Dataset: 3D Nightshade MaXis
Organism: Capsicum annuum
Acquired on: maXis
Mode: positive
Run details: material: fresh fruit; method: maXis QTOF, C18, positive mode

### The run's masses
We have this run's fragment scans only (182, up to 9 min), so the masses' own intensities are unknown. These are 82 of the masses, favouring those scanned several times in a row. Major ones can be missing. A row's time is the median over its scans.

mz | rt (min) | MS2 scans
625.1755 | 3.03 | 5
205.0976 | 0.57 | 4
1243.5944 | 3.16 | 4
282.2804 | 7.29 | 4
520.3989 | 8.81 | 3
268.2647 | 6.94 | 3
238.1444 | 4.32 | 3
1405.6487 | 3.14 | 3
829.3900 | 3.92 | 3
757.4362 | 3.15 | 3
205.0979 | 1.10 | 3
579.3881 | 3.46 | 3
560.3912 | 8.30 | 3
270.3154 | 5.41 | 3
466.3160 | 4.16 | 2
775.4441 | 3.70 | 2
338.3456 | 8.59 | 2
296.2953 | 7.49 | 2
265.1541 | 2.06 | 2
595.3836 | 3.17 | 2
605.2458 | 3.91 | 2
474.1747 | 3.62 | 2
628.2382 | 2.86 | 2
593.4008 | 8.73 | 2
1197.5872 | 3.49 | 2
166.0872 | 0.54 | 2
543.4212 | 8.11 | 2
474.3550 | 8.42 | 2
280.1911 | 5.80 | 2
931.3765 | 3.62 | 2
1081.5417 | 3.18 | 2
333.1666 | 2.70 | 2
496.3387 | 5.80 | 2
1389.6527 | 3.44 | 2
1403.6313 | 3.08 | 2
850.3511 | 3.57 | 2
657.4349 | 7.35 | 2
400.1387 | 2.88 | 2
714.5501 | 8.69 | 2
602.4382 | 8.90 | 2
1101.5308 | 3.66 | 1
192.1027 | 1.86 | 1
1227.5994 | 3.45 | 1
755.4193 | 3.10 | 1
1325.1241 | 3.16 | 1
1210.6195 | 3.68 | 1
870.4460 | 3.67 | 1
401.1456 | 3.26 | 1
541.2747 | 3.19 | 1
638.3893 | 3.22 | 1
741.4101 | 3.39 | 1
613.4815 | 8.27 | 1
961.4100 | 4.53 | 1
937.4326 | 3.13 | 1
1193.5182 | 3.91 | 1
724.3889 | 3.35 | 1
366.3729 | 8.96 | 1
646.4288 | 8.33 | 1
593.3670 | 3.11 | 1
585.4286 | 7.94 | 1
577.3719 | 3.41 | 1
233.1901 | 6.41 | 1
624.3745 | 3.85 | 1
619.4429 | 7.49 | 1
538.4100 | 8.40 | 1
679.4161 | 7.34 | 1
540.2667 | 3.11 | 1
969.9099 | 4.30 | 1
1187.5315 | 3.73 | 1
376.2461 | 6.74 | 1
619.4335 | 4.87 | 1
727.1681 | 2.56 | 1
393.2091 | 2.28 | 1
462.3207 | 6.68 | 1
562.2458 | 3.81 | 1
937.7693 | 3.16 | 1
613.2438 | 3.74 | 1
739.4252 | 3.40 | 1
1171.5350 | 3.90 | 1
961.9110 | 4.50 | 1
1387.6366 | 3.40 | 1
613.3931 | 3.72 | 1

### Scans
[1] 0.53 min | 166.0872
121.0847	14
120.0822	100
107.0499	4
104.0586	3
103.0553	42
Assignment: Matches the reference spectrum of Phenylalanine. Formula C9H11NO2, ion [M+H]+, structure NC(Cc1ccccc1)C(=O)O.
Fragment ions: 103.0553 C8H7+ (CH5NO2 lost) | 107.0499 C7H7O+ (C2H5NO lost) | 120.0822 C8H10N+ (CH2O2 lost)

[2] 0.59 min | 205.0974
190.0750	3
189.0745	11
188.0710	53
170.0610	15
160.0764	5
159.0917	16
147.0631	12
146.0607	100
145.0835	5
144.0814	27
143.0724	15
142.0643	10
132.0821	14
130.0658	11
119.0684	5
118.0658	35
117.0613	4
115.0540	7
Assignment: C11H12N2O2, seen as [M+H]+. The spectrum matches Tryptophan, NC(Cc1c[nH]c2ccccc12)C(=O)O (MSI level 2).
Fragment ions: 115.0540 C9H7+ (C2H6N2O2 lost) | 118.0658 C8H8N+ (*c1c[nH]c2ccccc12) | 130.0658 C9H8N+ indolylmethyl (quinolinium) | 132.0821 C9H10N+ (*Cc1c[nH]c2ccccc12) | 144.0814 C10H10N+ (CH3NO2 lost) | 146.0607 C9H8NO+ (C2H5NO lost) | 159.0917 C10H11N2+ tryptophan immonium | 160.0764 C10H10NO+ (CH3NO lost) | 170.0610 C11H8NO+ (H2O + NH3 lost) | 188.0710 C11H10NO2+ (NH3 lost)

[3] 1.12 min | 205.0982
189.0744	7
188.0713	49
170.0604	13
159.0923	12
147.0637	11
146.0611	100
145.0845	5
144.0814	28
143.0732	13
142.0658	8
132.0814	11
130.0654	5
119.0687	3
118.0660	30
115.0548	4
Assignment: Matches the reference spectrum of Tryptophan. Formula C11H12N2O2, ion [M+H]+, structure NC(Cc1c[nH]c2ccccc12)C(=O)O.
Fragment ions: 115.0548 C9H7+ (C2H6N2O2 lost) | 118.0660 C8H8N+ (*c1c[nH]c2ccccc12) | 130.0654 C9H8N+ indolylmethyl (quinolinium) | 132.0814 C9H10N+ (*Cc1c[nH]c2ccccc12) | 142.0658 C10H8N+ (CH5NO2 lost) | 144.0814 C10H10N+ (CH3NO2 lost) | 146.0611 C9H8NO+ (C2H5NO lost) | 159.0923 C10H11N2+ tryptophan immonium | 170.0604 C11H8NO+ (H2O + NH3 lost) | 188.0713 C11H10NO2+ (NH3 lost)

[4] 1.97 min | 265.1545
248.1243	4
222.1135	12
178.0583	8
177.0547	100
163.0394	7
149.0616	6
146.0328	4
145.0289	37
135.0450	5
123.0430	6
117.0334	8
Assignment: C14H20N2O3, [M+H]+: Feruloylputrescine or an isomer (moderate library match). COc1cc(C=CC(=O)NCCCCN)ccc1O.
Fragment ions: 117.0334 C8H5O+ (C6H16N2O2 lost) | 135.0450 C8H7O2+ (C6H14N2O lost) | 145.0289 C9H5O2+ | 149.0616 C9H9O2+ (C5H12N2O lost) | 177.0547 C10H9O3+ (C4H12N2 lost)

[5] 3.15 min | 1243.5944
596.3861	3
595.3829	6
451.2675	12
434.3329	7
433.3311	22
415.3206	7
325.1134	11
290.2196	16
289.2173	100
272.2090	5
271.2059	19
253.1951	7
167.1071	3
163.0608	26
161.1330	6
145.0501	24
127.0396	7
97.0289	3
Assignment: Tentatively CC1CCC2(OC1)OC1CC3C4CCC5CC(OC6OC(CO)C(O)C(OC7OC(CO)C(OC8OC(CO)C(O)C(OC9OC(CO)C(O)C(O)C9O)C8OC8OC(CO)C(O)C(O)C8O)C(O)C7O)C6O)C(O)CC5(C)C4CCC3(C)C1C2C or a related isomer (C57H94O29, [M+H]+). Confidence 0.52.
Fragment ions: 127.0396 C6H7O3+ | 145.0501 C6H9O4+ | 161.1330 C12H17+ | 163.0608 C6H11O5+ | 253.1951 C19H25+ | 271.2059 C19H27O+ | 289.2173 C19H29O2+ | 325.1134 C12H21O10+ | 415.3206 C27H43O3+ | 433.3311 C27H45O4+

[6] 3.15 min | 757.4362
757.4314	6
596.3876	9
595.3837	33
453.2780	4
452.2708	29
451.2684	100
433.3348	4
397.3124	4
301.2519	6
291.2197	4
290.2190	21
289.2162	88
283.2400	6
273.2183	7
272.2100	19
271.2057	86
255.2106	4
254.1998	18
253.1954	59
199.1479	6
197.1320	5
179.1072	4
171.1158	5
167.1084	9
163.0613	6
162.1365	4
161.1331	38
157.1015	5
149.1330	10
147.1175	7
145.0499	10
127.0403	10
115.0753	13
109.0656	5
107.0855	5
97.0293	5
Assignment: Tentatively CC1CCC2(OC1)OC1CC3C4CC(OC5OC(CO)C(OC6OC(CO)C(O)C(O)C6O)C(O)C5O)C5CC(O)CCC5(C)C4CCC3(C)C1C2C or a related isomer (C39H64O14, [M+H]+). Confidence 0.51.
Fragment ions: 97.0293 C5H5O2+ | 107.0855 C8H11+ | 109.0656 C7H9O+ | 115.0753 C6H11O2+ | 127.0403 C6H7O3+ | 145.0499 C6H9O4+ | 147.1175 C11H15+ | 149.1330 C11H17+ | 157.1015 C12H13+ | 161.1331 C12H17+ | 163.0613 C6H11O5+ | 167.1084 C10H15O2+ | 179.1072 C11H15O2+ | 197.1320 C15H17+ | 199.1479 C15H19+ | 253.1954 C19H25+ | 255.2106 C19H27+ | 271.2057 C19H27O+ | 289.2162 C19H29O2+ | 301.2519 C21H33O+ | 397.3124 C27H41O2+ | 451.2684 C25H39O7+ | 595.3837 C33H55O9+ (C6H10O5 lost) | 757.4314 C39H65O14+ (precursor)

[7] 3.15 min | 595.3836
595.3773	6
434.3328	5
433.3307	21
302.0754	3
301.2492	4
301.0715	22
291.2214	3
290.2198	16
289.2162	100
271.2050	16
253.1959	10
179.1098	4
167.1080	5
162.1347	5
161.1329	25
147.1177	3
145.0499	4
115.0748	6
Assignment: C33H55O9+; most likely C33H54O9 as [M+H]+. No structure assigned. Confidence 0.92. Class: Steroids and steroid derivatives.
Fragment ions: 115.0748 C6H11O2+ | 161.1329 C12H17+ | 167.1080 C10H15O2+ | 253.1959 C19H25+ | 271.2050 C19H27O+ | 289.2162 C19H29O2+ | 301.0715 C16H13O6+ | 433.3307 C27H45O4+ (C6H10O5 lost)

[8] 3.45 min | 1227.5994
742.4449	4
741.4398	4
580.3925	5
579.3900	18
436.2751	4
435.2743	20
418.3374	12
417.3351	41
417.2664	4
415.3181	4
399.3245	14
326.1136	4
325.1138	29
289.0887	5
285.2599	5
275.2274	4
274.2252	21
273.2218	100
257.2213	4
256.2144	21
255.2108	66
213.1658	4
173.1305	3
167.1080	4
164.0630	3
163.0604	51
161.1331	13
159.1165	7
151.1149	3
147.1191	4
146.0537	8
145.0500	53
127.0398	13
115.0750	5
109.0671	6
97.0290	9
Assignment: Tentatively CC(CCC1(O)OC2CC3C4CCC5CC(OC6OC(CO)C(OC7OC(CO)C(O)C(OC8OC(CO)C(O)C(O)C8O)C7OC7OC(CO)C(O)C(O)C7O)C(O)C6O)CCC5(C)C4CCC3(C)C2C1C)COC1OC(CO)C(O)C(O)C1O or a related isomer (C57H96O29, [M+H-H2O]+). Confidence 0.52.
Fragment ions: 97.0290 C5H5O2+ | 115.0750 C6H11O2+ | 127.0398 C6H7O3+ | 145.0500 C6H9O4+ | 159.1165 C12H15+ | 161.1331 C12H17+ | 163.0604 C6H11O5+ | 167.1080 C10H15O2+ | 255.2108 C19H27+ | 273.2218 C19H29O+ | 285.2599 C21H33+ | 289.0887 C19H13O3+ | 325.1138 C12H21O10+ | 399.3245 C27H43O2+ | 417.3351 C27H45O3+ | 435.2743 C25H39O6+ | 741.4398 C39H65O13+

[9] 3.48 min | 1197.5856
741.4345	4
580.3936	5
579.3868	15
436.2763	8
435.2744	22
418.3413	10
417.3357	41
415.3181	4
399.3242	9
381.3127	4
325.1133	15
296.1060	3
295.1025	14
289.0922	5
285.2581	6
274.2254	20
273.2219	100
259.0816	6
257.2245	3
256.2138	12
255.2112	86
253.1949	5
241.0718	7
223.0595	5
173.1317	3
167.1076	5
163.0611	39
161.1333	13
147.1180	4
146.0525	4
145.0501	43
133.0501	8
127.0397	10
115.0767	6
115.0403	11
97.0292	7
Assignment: Tentatively CC1CCC2(OC1)OC1CC3C4CCC5CC(OC6OC(CO)C(OC7OC(CO)C(O)C(OC8OC(CO)C(O)C(OC9OCC(O)C(O)C9O)C8O)C7OC7OC(CO)C(O)C(O)C7O)C(O)C6O)CCC5(C)C4CCC3(C)C1C2C or a related isomer (C56H92O27, [M+H]+). Confidence 0.52.
Fragment ions: 97.0292 C5H5O2+ | 115.0403 C5H7O3+ | 115.0767 C6H11O2+ | 127.0397 C6H7O3+ | 133.0501 C5H9O4+ | 145.0501 C6H9O4+ | 161.1333 C12H17+ | 163.0611 C6H11O5+ | 167.1076 C10H15O2+ | 223.0595 C11H11O5+ | 241.0718 C11H13O6+ | 253.1949 C19H25+ | 255.2112 C19H27+ | 259.0816 C11H15O7+ | 273.2219 C19H29O+ | 285.2581 C21H33+ | 289.0922 C12H17O8+ | 295.1025 C11H19O9+ | 325.1133 C12H21O10+ | 399.3242 C27H43O2+ | 417.3357 C27H45O3+ | 435.2744 C25H39O6+ | 741.4345 C35H65O16+

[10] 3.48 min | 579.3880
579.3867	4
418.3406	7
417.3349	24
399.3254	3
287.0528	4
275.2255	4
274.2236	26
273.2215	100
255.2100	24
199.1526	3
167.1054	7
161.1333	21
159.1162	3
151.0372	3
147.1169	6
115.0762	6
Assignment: [M+H]+ of C33H54O8; probably Timosaponin a1, CC1CCC2(OC1)OC1CC3C4CCC5CC(OC6OC(CO)C(O)C(O)C6O)CCC5(C)C4CCC3(C)C1C2C or a near isomer. Confidence 0.72.
Candidates, with the chance of each: Timosaponin a1, CC1CCC2(OC1)OC1CC3C4CCC5CC(OC6OC(CO)C(O)C(O)C6O)CCC5(C)C4CCC3(C)C1C2C as [M+H]+, p=20% | Asparagoside B, CC(CCC1(O)OC2CC3C4CCC5CC(O)CCC5(C)C4CCC3(C)C2C1C)COC1OC(CO)C(O)C(O)C1O as [M+H-H2O]+, p=7% | something else, p=73%
Fragment ions: 115.0762 C6H11O2+ | 147.1169 C11H15+ | 161.1333 C12H17+ | 255.2100 C19H27+ | 273.2215 C19H29O+ | 417.3349 C27H45O3+ (C6H10O5 lost) | 579.3867 C33H55O8+ (precursor)

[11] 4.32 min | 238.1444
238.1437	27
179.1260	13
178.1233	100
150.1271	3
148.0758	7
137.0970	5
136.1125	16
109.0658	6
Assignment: C13H20NO3+; most likely C13H19NO3 as [M+H]+. No structure assigned. Confidence 0.86.
Fragment ions: 109.0658 C7H9O+ (C6H11NO2 lost) | 136.1125 C9H14N+ (C4H6O3 lost) | 137.0970 C9H13O+ (C4H7NO2 lost) | 148.0758 C9H10NO+ (C4H10O2 lost) | 178.1233 C11H16NO+ (C2H4O2 lost) | 238.1437 C13H20NO3+ (precursor)

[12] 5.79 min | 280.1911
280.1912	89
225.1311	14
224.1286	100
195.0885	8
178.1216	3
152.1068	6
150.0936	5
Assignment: C16H26NO3+; most likely C16H25NO3 as [M+H]+. No structure assigned. Confidence 0.97.
Fragment ions: 152.1068 C9H14NO+ (C7H12O2 lost) | 224.1286 C12H18NO3+ (C4H8 lost) | 280.1912 C16H26NO3+ (precursor)

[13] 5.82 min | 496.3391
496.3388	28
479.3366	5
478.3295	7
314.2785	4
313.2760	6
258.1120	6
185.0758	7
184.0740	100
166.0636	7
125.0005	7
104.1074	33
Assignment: Level 3: LPC 16:0 | C24H50NO7P | [M+H]+.
Fragment ions: 104.1074 C5H14NO+ | 125.0005 C2H6O4P+ | 166.0636 C5H13NO3P+ | 184.0740 C5H15NO4P+ | 313.2760 C19H37O3+ (C5H14NO4P lost) | 478.3295 C24H49NO6P+ (H2O lost) | 496.3388 C24H51NO7P+ (precursor)

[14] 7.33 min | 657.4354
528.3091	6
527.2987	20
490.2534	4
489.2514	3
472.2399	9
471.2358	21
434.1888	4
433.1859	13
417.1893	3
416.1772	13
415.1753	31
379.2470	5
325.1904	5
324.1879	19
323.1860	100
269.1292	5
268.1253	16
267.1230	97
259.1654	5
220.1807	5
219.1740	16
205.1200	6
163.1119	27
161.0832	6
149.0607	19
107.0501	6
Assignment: Tentatively CC(C)(C)c1cc(CCC(=O)OCC(CO)(CO)COC(=O)CCc2cc(C(C)(C)C)c(O)c(C(C)(C)C)c2)cc(C(C)(C)C)c1O (C39H60O8, [M+H]+). Confidence 0.65.
Candidates for C39H60O8 [M+H]+, with the chance of each: CC(C)(C)c1cc(CCC(=O)OCC(CO)(CO)COC(=O)CCc2cc(C(C)(C)C)c(O)c(C(C)(C)C)c2)cc(C(C)(C)C)c1O, p=65% | CC(C)(C)c1cc(CCC(=O)OCC(C)(COC(=O)CCc2cc(C(C)(C)C)c(O)c(C(C)(C)C)c2)C(O)O)cc(C(C)(C)C)c1O, p=7% | something else, p=28%
Fragment ions: 107.0501 C7H7O+ | 149.0607 C9H9O2+ | 163.1119 C11H15O+ | 219.1740 C15H23O+ | 267.1230 C14H19O5+ | 323.1860 C18H27O5+ | 379.2470 C22H35O5+ | 415.1753 C23H27O7+ | 433.1859 C23H29O8+ | 471.2358 C27H35O7+ (C12H26O lost) | 527.2987 C31H43O7+ (C8H18O lost)

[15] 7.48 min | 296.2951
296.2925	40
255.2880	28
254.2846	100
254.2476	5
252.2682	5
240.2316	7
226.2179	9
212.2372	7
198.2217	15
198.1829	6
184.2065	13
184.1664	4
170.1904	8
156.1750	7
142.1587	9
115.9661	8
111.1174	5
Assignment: C19H38NO+; most likely C19H37NO as [M+H]+. No structure assigned. Confidence 0.73.
Candidates for C19H37NO [M+H]+, with the chance of each: CCCCCCCCC=CCCCCCCCNC(C)=O (in silico), p=19% | something else, p=81%
Fragment ions: 111.1174 C8H15+ (C11H23NO lost) | 142.1587 C9H20N+ (C10H18O lost) | 156.1750 C10H22N+ (C9H16O lost) | 170.1904 C11H24N+ (C8H14O lost) | 184.2065 C12H26N+ (C7H12O lost) | 198.2217 C13H28N+ (C6H10O lost) | 212.2372 C14H30N+ (C5H8O lost) | 226.2179 C14H28NO+ (C5H10 lost) | 240.2316 C15H30NO+ (C4H8 lost) | 252.2682 C17H34N+ (C2H4O lost) | 254.2476 C16H32NO+ (C3H6 lost) | 254.2846 C17H36N+ (C2H2O lost) | 296.2925 C19H38NO+ (precursor)

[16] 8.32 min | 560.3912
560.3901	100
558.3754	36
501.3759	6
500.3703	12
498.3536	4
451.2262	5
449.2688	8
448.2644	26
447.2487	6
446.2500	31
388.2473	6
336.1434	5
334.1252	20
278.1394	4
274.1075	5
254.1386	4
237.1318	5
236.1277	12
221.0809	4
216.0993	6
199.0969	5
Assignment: C31H55NNaO6+; most likely C31H55NO6 as [M+Na]+. No structure assigned. A better scan would help confirm this. Confidence 0.78.
Fragment ions: 199.0969 C10H15O4+ | 216.0993 C11H15NNaO2+ | 334.1252 C15H21NNaO6+ | 336.1434 C15H23NNaO6+ | 388.2473 C21H35NNaO4+ (C10H20O2 lost) | 446.2500 C23H37NNaO6+ (C8H18 lost) | 498.3536 C29H49NNaO4+ (C2H6O2 lost) | 500.3703 C29H51NNaO4+ (C2H4O2 lost) | 560.3901 C31H55NNaO6+ (precursor)

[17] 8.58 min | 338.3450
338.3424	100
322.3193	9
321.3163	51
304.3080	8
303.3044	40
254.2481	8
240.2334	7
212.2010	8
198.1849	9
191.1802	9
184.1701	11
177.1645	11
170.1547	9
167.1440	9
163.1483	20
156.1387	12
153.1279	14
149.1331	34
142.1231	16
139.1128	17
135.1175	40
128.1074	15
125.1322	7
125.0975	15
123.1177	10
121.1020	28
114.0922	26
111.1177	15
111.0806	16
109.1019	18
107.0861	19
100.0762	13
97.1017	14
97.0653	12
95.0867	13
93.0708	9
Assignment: Probably FA 22:1 amide, C22H43NO, as [M+H]+. Confidence 0.71.
Fragment ions: 93.0708 C7H9+ | 95.0867 C7H11+ | 97.0653 C6H9O+ | 97.1017 C7H13+ | 100.0762 C5H10NO+ | 107.0861 C8H11+ | 109.1019 C8H13+ | 111.0806 C7H11O+ | 111.1177 C8H15+ | 114.0922 C6H12NO+ | 121.1020 C9H13+ | 123.1177 C9H15+ | 125.0975 C8H13O+ | 125.1322 C9H17+ | 128.1074 C7H14NO+ | 135.1175 C10H15+ | 139.1128 C9H15O+ (C13H29N lost) | 142.1231 C8H16NO+ (C14H28 lost) | 149.1331 C11H17+ | 153.1279 C10H17O+ (C12H27N lost) | 156.1387 C9H18NO+ (C13H26 lost) | 163.1483 C12H19+ | 167.1440 C11H19O+ (C11H25N lost) | 170.1547 C10H20NO+ (C12H24 lost) | 177.1645 C13H21+ | 184.1701 C11H22NO+ (C11H22 lost) | 198.1849 C12H24NO+ (C10H20 lost) | 212.2010 C13H26NO+ (C9H18 lost) | 240.2334 C15H30NO+ (C7H14 lost) | 254.2481 C16H32NO+ (C6H12 lost) | 303.3044 C22H39+ (H2O + NH3 lost) | 321.3163 C22H41O+ (NH3 lost) | 338.3424 C22H44NO+ (precursor)

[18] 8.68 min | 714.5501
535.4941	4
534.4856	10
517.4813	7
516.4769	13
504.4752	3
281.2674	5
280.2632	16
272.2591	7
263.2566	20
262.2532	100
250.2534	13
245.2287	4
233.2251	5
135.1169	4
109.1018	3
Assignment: Tentatively the lipid HexCer 34:2;O3 (C40H75NO9, [M+H]+). Confidence 0.52.
Fragment ions: 250.2534 C17H32N+ | 262.2532 C18H32N+ | 272.2591 C16H34NO2+ | 280.2632 C18H34NO+

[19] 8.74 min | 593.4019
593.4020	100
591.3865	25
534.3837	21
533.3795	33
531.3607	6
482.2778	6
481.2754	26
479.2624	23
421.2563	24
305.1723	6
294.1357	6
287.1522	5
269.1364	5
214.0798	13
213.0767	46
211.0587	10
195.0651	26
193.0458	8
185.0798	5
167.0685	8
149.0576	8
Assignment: Tentatively tris(2-ethylhexyl) 2-acetyloxypropane-1,2,3-tricarboxylate, CCCCC(CC)COC(=O)CC(CC(=O)OCC(CC)CCCC)(OC(C)=O)C(=O)OCC(CC)CCCC (C32H58O8, [M+Na]+). Confidence 0.57.
Candidates for C32H58O8 [M+Na]+, with the chance of each: tris(2-ethylhexyl) 2-acetyloxypropane-1,2,3-tricarboxylate, CCCCC(CC)COC(=O)CC(CC(=O)OCC(CC)CCCC)(OC(C)=O)C(=O)OCC(CC)CCCC, p=57% | CC(=O)OC(CC(=O)OCCCCCC(C)C)(CC(=O)OCCCCCC(C)C)C(=O)OCCCCCC(C)C, p=6% | something else, p=37%
Fragment ions: 149.0576 C7H10NaO2+ | 167.0685 C7H12NaO3+ | 185.0798 C7H14NaO4+ | 211.0587 C8H12NaO5+ | 213.0767 C10H13O5+ | 269.1364 C12H22NaO5+ | 287.1522 C14H23O6+ | 305.1723 C16H26NaO4+ | 421.2563 C22H38NaO6+ (C10H20O2 lost) | 479.2624 C24H40NaO8+ (C8H18 lost) | 481.2754 C24H42NaO8+ (C8H16 lost) | 533.3795 C30H54NaO6+ (C2H4O2 lost) | 593.4020 C32H58NaO8+ (precursor)

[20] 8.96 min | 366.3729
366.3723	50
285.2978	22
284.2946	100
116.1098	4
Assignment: [M+H]+ of C24H47NO; probably N-cyclohexyloctadecanamide, CCCCCCCCCCCCCCCCCC(=O)NC1CCCCC1 or a near isomer. Confidence 0.78.
Fragment ions: 284.2946 C18H38NO+ (C6H10 lost) | 366.3723 C24H48NO+ (precursor)

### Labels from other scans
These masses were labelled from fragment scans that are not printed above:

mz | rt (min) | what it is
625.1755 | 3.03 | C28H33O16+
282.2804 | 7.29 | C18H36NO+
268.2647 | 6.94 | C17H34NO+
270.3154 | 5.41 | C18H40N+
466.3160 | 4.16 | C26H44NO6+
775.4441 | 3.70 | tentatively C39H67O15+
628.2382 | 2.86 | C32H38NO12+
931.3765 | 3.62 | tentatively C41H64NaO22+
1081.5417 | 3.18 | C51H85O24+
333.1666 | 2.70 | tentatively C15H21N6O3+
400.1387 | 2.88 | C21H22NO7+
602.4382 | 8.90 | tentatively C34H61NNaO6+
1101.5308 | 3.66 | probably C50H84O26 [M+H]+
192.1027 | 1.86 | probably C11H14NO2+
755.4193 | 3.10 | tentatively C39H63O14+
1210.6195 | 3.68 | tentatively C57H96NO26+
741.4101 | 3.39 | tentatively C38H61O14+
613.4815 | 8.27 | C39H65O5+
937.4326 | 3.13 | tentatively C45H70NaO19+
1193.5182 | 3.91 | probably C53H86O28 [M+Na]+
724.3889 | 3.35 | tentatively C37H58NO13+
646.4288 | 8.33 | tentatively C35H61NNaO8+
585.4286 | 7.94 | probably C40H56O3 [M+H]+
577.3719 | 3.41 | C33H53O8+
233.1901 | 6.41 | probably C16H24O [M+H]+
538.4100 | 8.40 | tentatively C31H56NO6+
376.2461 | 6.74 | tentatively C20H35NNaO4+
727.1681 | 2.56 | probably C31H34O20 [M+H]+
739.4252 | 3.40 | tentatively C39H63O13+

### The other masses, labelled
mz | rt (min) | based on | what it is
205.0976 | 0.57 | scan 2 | putatively Tryptophan, C11H12N2O2 [M+H]+
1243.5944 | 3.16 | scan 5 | tentatively CC1CCC2(OC1)OC1CC3C4CCC5CC(OC6OC(CO)C(O)C(OC7OC(CO)C(OC8OC(CO)C(O)C(OC9OC(CO)C(O)C(O)C9O)C8OC8OC(CO)C(O)C(O)C8O)C(O)C7O)C6O)C(O)CC5(C)C4CCC3(C)C1C2C or an isomer, C57H94O29 [M+H]+
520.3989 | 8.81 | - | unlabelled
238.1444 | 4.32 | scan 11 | probably C13H19NO3 [M+H]+
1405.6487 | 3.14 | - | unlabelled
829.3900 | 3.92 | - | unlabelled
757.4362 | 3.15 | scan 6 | tentatively CC1CCC2(OC1)OC1CC3C4CC(OC5OC(CO)C(OC6OC(CO)C(O)C(O)C6O)C(O)C5O)C5CC(O)CCC5(C)C4CCC3(C)C1C2C or an isomer, C39H64O14 [M+H]+
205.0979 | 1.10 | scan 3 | putatively Tryptophan, C11H12N2O2 [M+H]+
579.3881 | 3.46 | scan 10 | likely Timosaponin a1 or an isomer, C33H54O8 [M+H]+
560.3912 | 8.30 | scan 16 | probably C31H55NO6 [M+Na]+
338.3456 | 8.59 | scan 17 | likely FA 22:1 amide, C22H43NO [M+H]+, usually a lab contaminant
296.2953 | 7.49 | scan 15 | probably C19H37NO [M+H]+
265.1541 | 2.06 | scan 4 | tentatively Feruloylputrescine or an isomer, C14H20N2O3 [M+H]+
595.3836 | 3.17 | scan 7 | probably C33H54O9 [M+H]+
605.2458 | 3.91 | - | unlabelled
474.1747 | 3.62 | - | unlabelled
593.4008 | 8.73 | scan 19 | tentatively tris(2-ethylhexyl) 2-acetyloxypropane-1,2,3-tricarboxylate, C32H58O8 [M+Na]+, usually a lab contaminant
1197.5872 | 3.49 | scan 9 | tentatively CC1CCC2(OC1)OC1CC3C4CCC5CC(OC6OC(CO)C(OC7OC(CO)C(O)C(OC8OC(CO)C(O)C(OC9OCC(O)C(O)C9O)C8O)C7OC7OC(CO)C(O)C(O)C7O)C(O)C6O)CCC5(C)C4CCC3(C)C1C2C or an isomer, C56H92O27 [M+H]+
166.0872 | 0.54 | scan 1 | putatively Phenylalanine, C9H11NO2 [M+H]+
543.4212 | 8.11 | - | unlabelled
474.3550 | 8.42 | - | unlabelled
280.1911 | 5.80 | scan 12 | probably C16H25NO3 [M+H]+
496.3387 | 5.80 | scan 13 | LPC 16:0, C24H50NO7P [M+H]+
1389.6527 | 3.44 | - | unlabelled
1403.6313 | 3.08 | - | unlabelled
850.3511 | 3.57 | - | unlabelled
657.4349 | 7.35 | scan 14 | tentatively CC(C)(C)c1cc(CCC(=O)OCC(CO)(CO)COC(=O)CCc2cc(C(C)(C)C)c(O)c(C(C)(C)C)c2)cc(C(C)(C)C)c1O, C39H60O8 [M+H]+, usually a lab contaminant
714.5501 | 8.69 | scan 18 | tentatively HexCer 34:2;O3, C40H75NO9 [M+H]+
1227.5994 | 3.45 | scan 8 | tentatively CC(CCC1(O)OC2CC3C4CCC5CC(OC6OC(CO)C(OC7OC(CO)C(O)C(OC8OC(CO)C(O)C(O)C8O)C7OC7OC(CO)C(O)C(O)C7O)C(O)C6O)CCC5(C)C4CCC3(C)C2C1C)COC1OC(CO)C(O)C(O)C1O or an isomer, C57H96O29 [M+H-H2O]+
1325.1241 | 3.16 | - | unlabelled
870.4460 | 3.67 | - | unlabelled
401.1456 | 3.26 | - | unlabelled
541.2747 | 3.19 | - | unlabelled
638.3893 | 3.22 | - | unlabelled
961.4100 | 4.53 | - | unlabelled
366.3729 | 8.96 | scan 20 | likely N-cyclohexyloctadecanamide or an isomer, C24H47NO [M+H]+, usually a lab contaminant
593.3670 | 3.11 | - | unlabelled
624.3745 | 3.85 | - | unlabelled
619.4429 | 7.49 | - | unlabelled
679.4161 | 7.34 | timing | probably [M+Na]+ of the molecule that gives 657.4349 (C39H60O8), usually a lab contaminant
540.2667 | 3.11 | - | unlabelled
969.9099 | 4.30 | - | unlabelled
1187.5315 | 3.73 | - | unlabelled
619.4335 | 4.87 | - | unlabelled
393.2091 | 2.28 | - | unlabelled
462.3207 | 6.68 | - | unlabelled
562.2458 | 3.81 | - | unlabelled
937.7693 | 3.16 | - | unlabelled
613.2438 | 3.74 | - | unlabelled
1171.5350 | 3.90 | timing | probably [M+H]+ of the molecule that gives 1193.5182 (C53H86O28)
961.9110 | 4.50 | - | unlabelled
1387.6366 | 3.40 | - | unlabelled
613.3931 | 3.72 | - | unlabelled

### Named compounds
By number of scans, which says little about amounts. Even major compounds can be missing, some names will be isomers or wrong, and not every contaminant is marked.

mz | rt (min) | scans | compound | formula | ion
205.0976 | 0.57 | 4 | putatively Tryptophan | C11H12N2O2 | [M+H]+
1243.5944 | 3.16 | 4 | tentatively CC1CCC2(OC1)OC1CC3C4CCC5CC(OC6OC(CO)C(O)C(OC7OC(CO)C(OC8OC(CO)C(O)C(OC9OC(CO)C(O)C(O)C9O)C8OC8OC(CO)C(O)C(O)C8O)C(O)C7O)C6O)C(O)CC5(C)C4CCC3(C)C1C2C or an isomer | C57H94O29 | [M+H]+
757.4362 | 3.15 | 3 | tentatively CC1CCC2(OC1)OC1CC3C4CC(OC5OC(CO)C(OC6OC(CO)C(O)C(O)C6O)C(O)C5O)C5CC(O)CCC5(C)C4CCC3(C)C1C2C or an isomer | C39H64O14 | [M+H]+
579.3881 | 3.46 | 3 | likely Timosaponin a1 or an isomer | C33H54O8 | [M+H]+
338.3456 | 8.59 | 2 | likely FA 22:1 amide, usually a lab contaminant | C22H43NO | [M+H]+
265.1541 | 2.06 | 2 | tentatively Feruloylputrescine or an isomer | C14H20N2O3 | [M+H]+
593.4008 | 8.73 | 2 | tentatively tris(2-ethylhexyl) 2-acetyloxypropane-1,2,3-tricarboxylate, usually a lab contaminant | C32H58O8 | [M+Na]+
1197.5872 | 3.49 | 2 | tentatively CC1CCC2(OC1)OC1CC3C4CCC5CC(OC6OC(CO)C(OC7OC(CO)C(O)C(OC8OC(CO)C(O)C(OC9OCC(O)C(O)C9O)C8O)C7OC7OC(CO)C(O)C(O)C7O)C(O)C6O)CCC5(C)C4CCC3(C)C1C2C or an isomer | C56H92O27 | [M+H]+
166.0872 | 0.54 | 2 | putatively Phenylalanine | C9H11NO2 | [M+H]+
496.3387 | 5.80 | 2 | LPC 16:0 | C24H50NO7P | [M+H]+
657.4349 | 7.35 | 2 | tentatively CC(C)(C)c1cc(CCC(=O)OCC(CO)(CO)COC(=O)CCc2cc(C(C)(C)C)c(O)c(C(C)(C)C)c2)cc(C(C)(C)C)c1O, usually a lab contaminant | C39H60O8 | [M+H]+
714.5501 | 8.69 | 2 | tentatively HexCer 34:2;O3 | C40H75NO9 | [M+H]+
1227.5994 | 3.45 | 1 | tentatively CC(CCC1(O)OC2CC3C4CCC5CC(OC6OC(CO)C(OC7OC(CO)C(O)C(OC8OC(CO)C(O)C(O)C8O)C7OC7OC(CO)C(O)C(O)C7O)C(O)C6O)CCC5(C)C4CCC3(C)C2C1C)COC1OC(CO)C(O)C(O)C1O or an isomer | C57H96O29 | [M+H-H2O]+
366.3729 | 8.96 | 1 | likely N-cyclohexyloctadecanamide or an isomer, usually a lab contaminant | C24H47NO | [M+H]+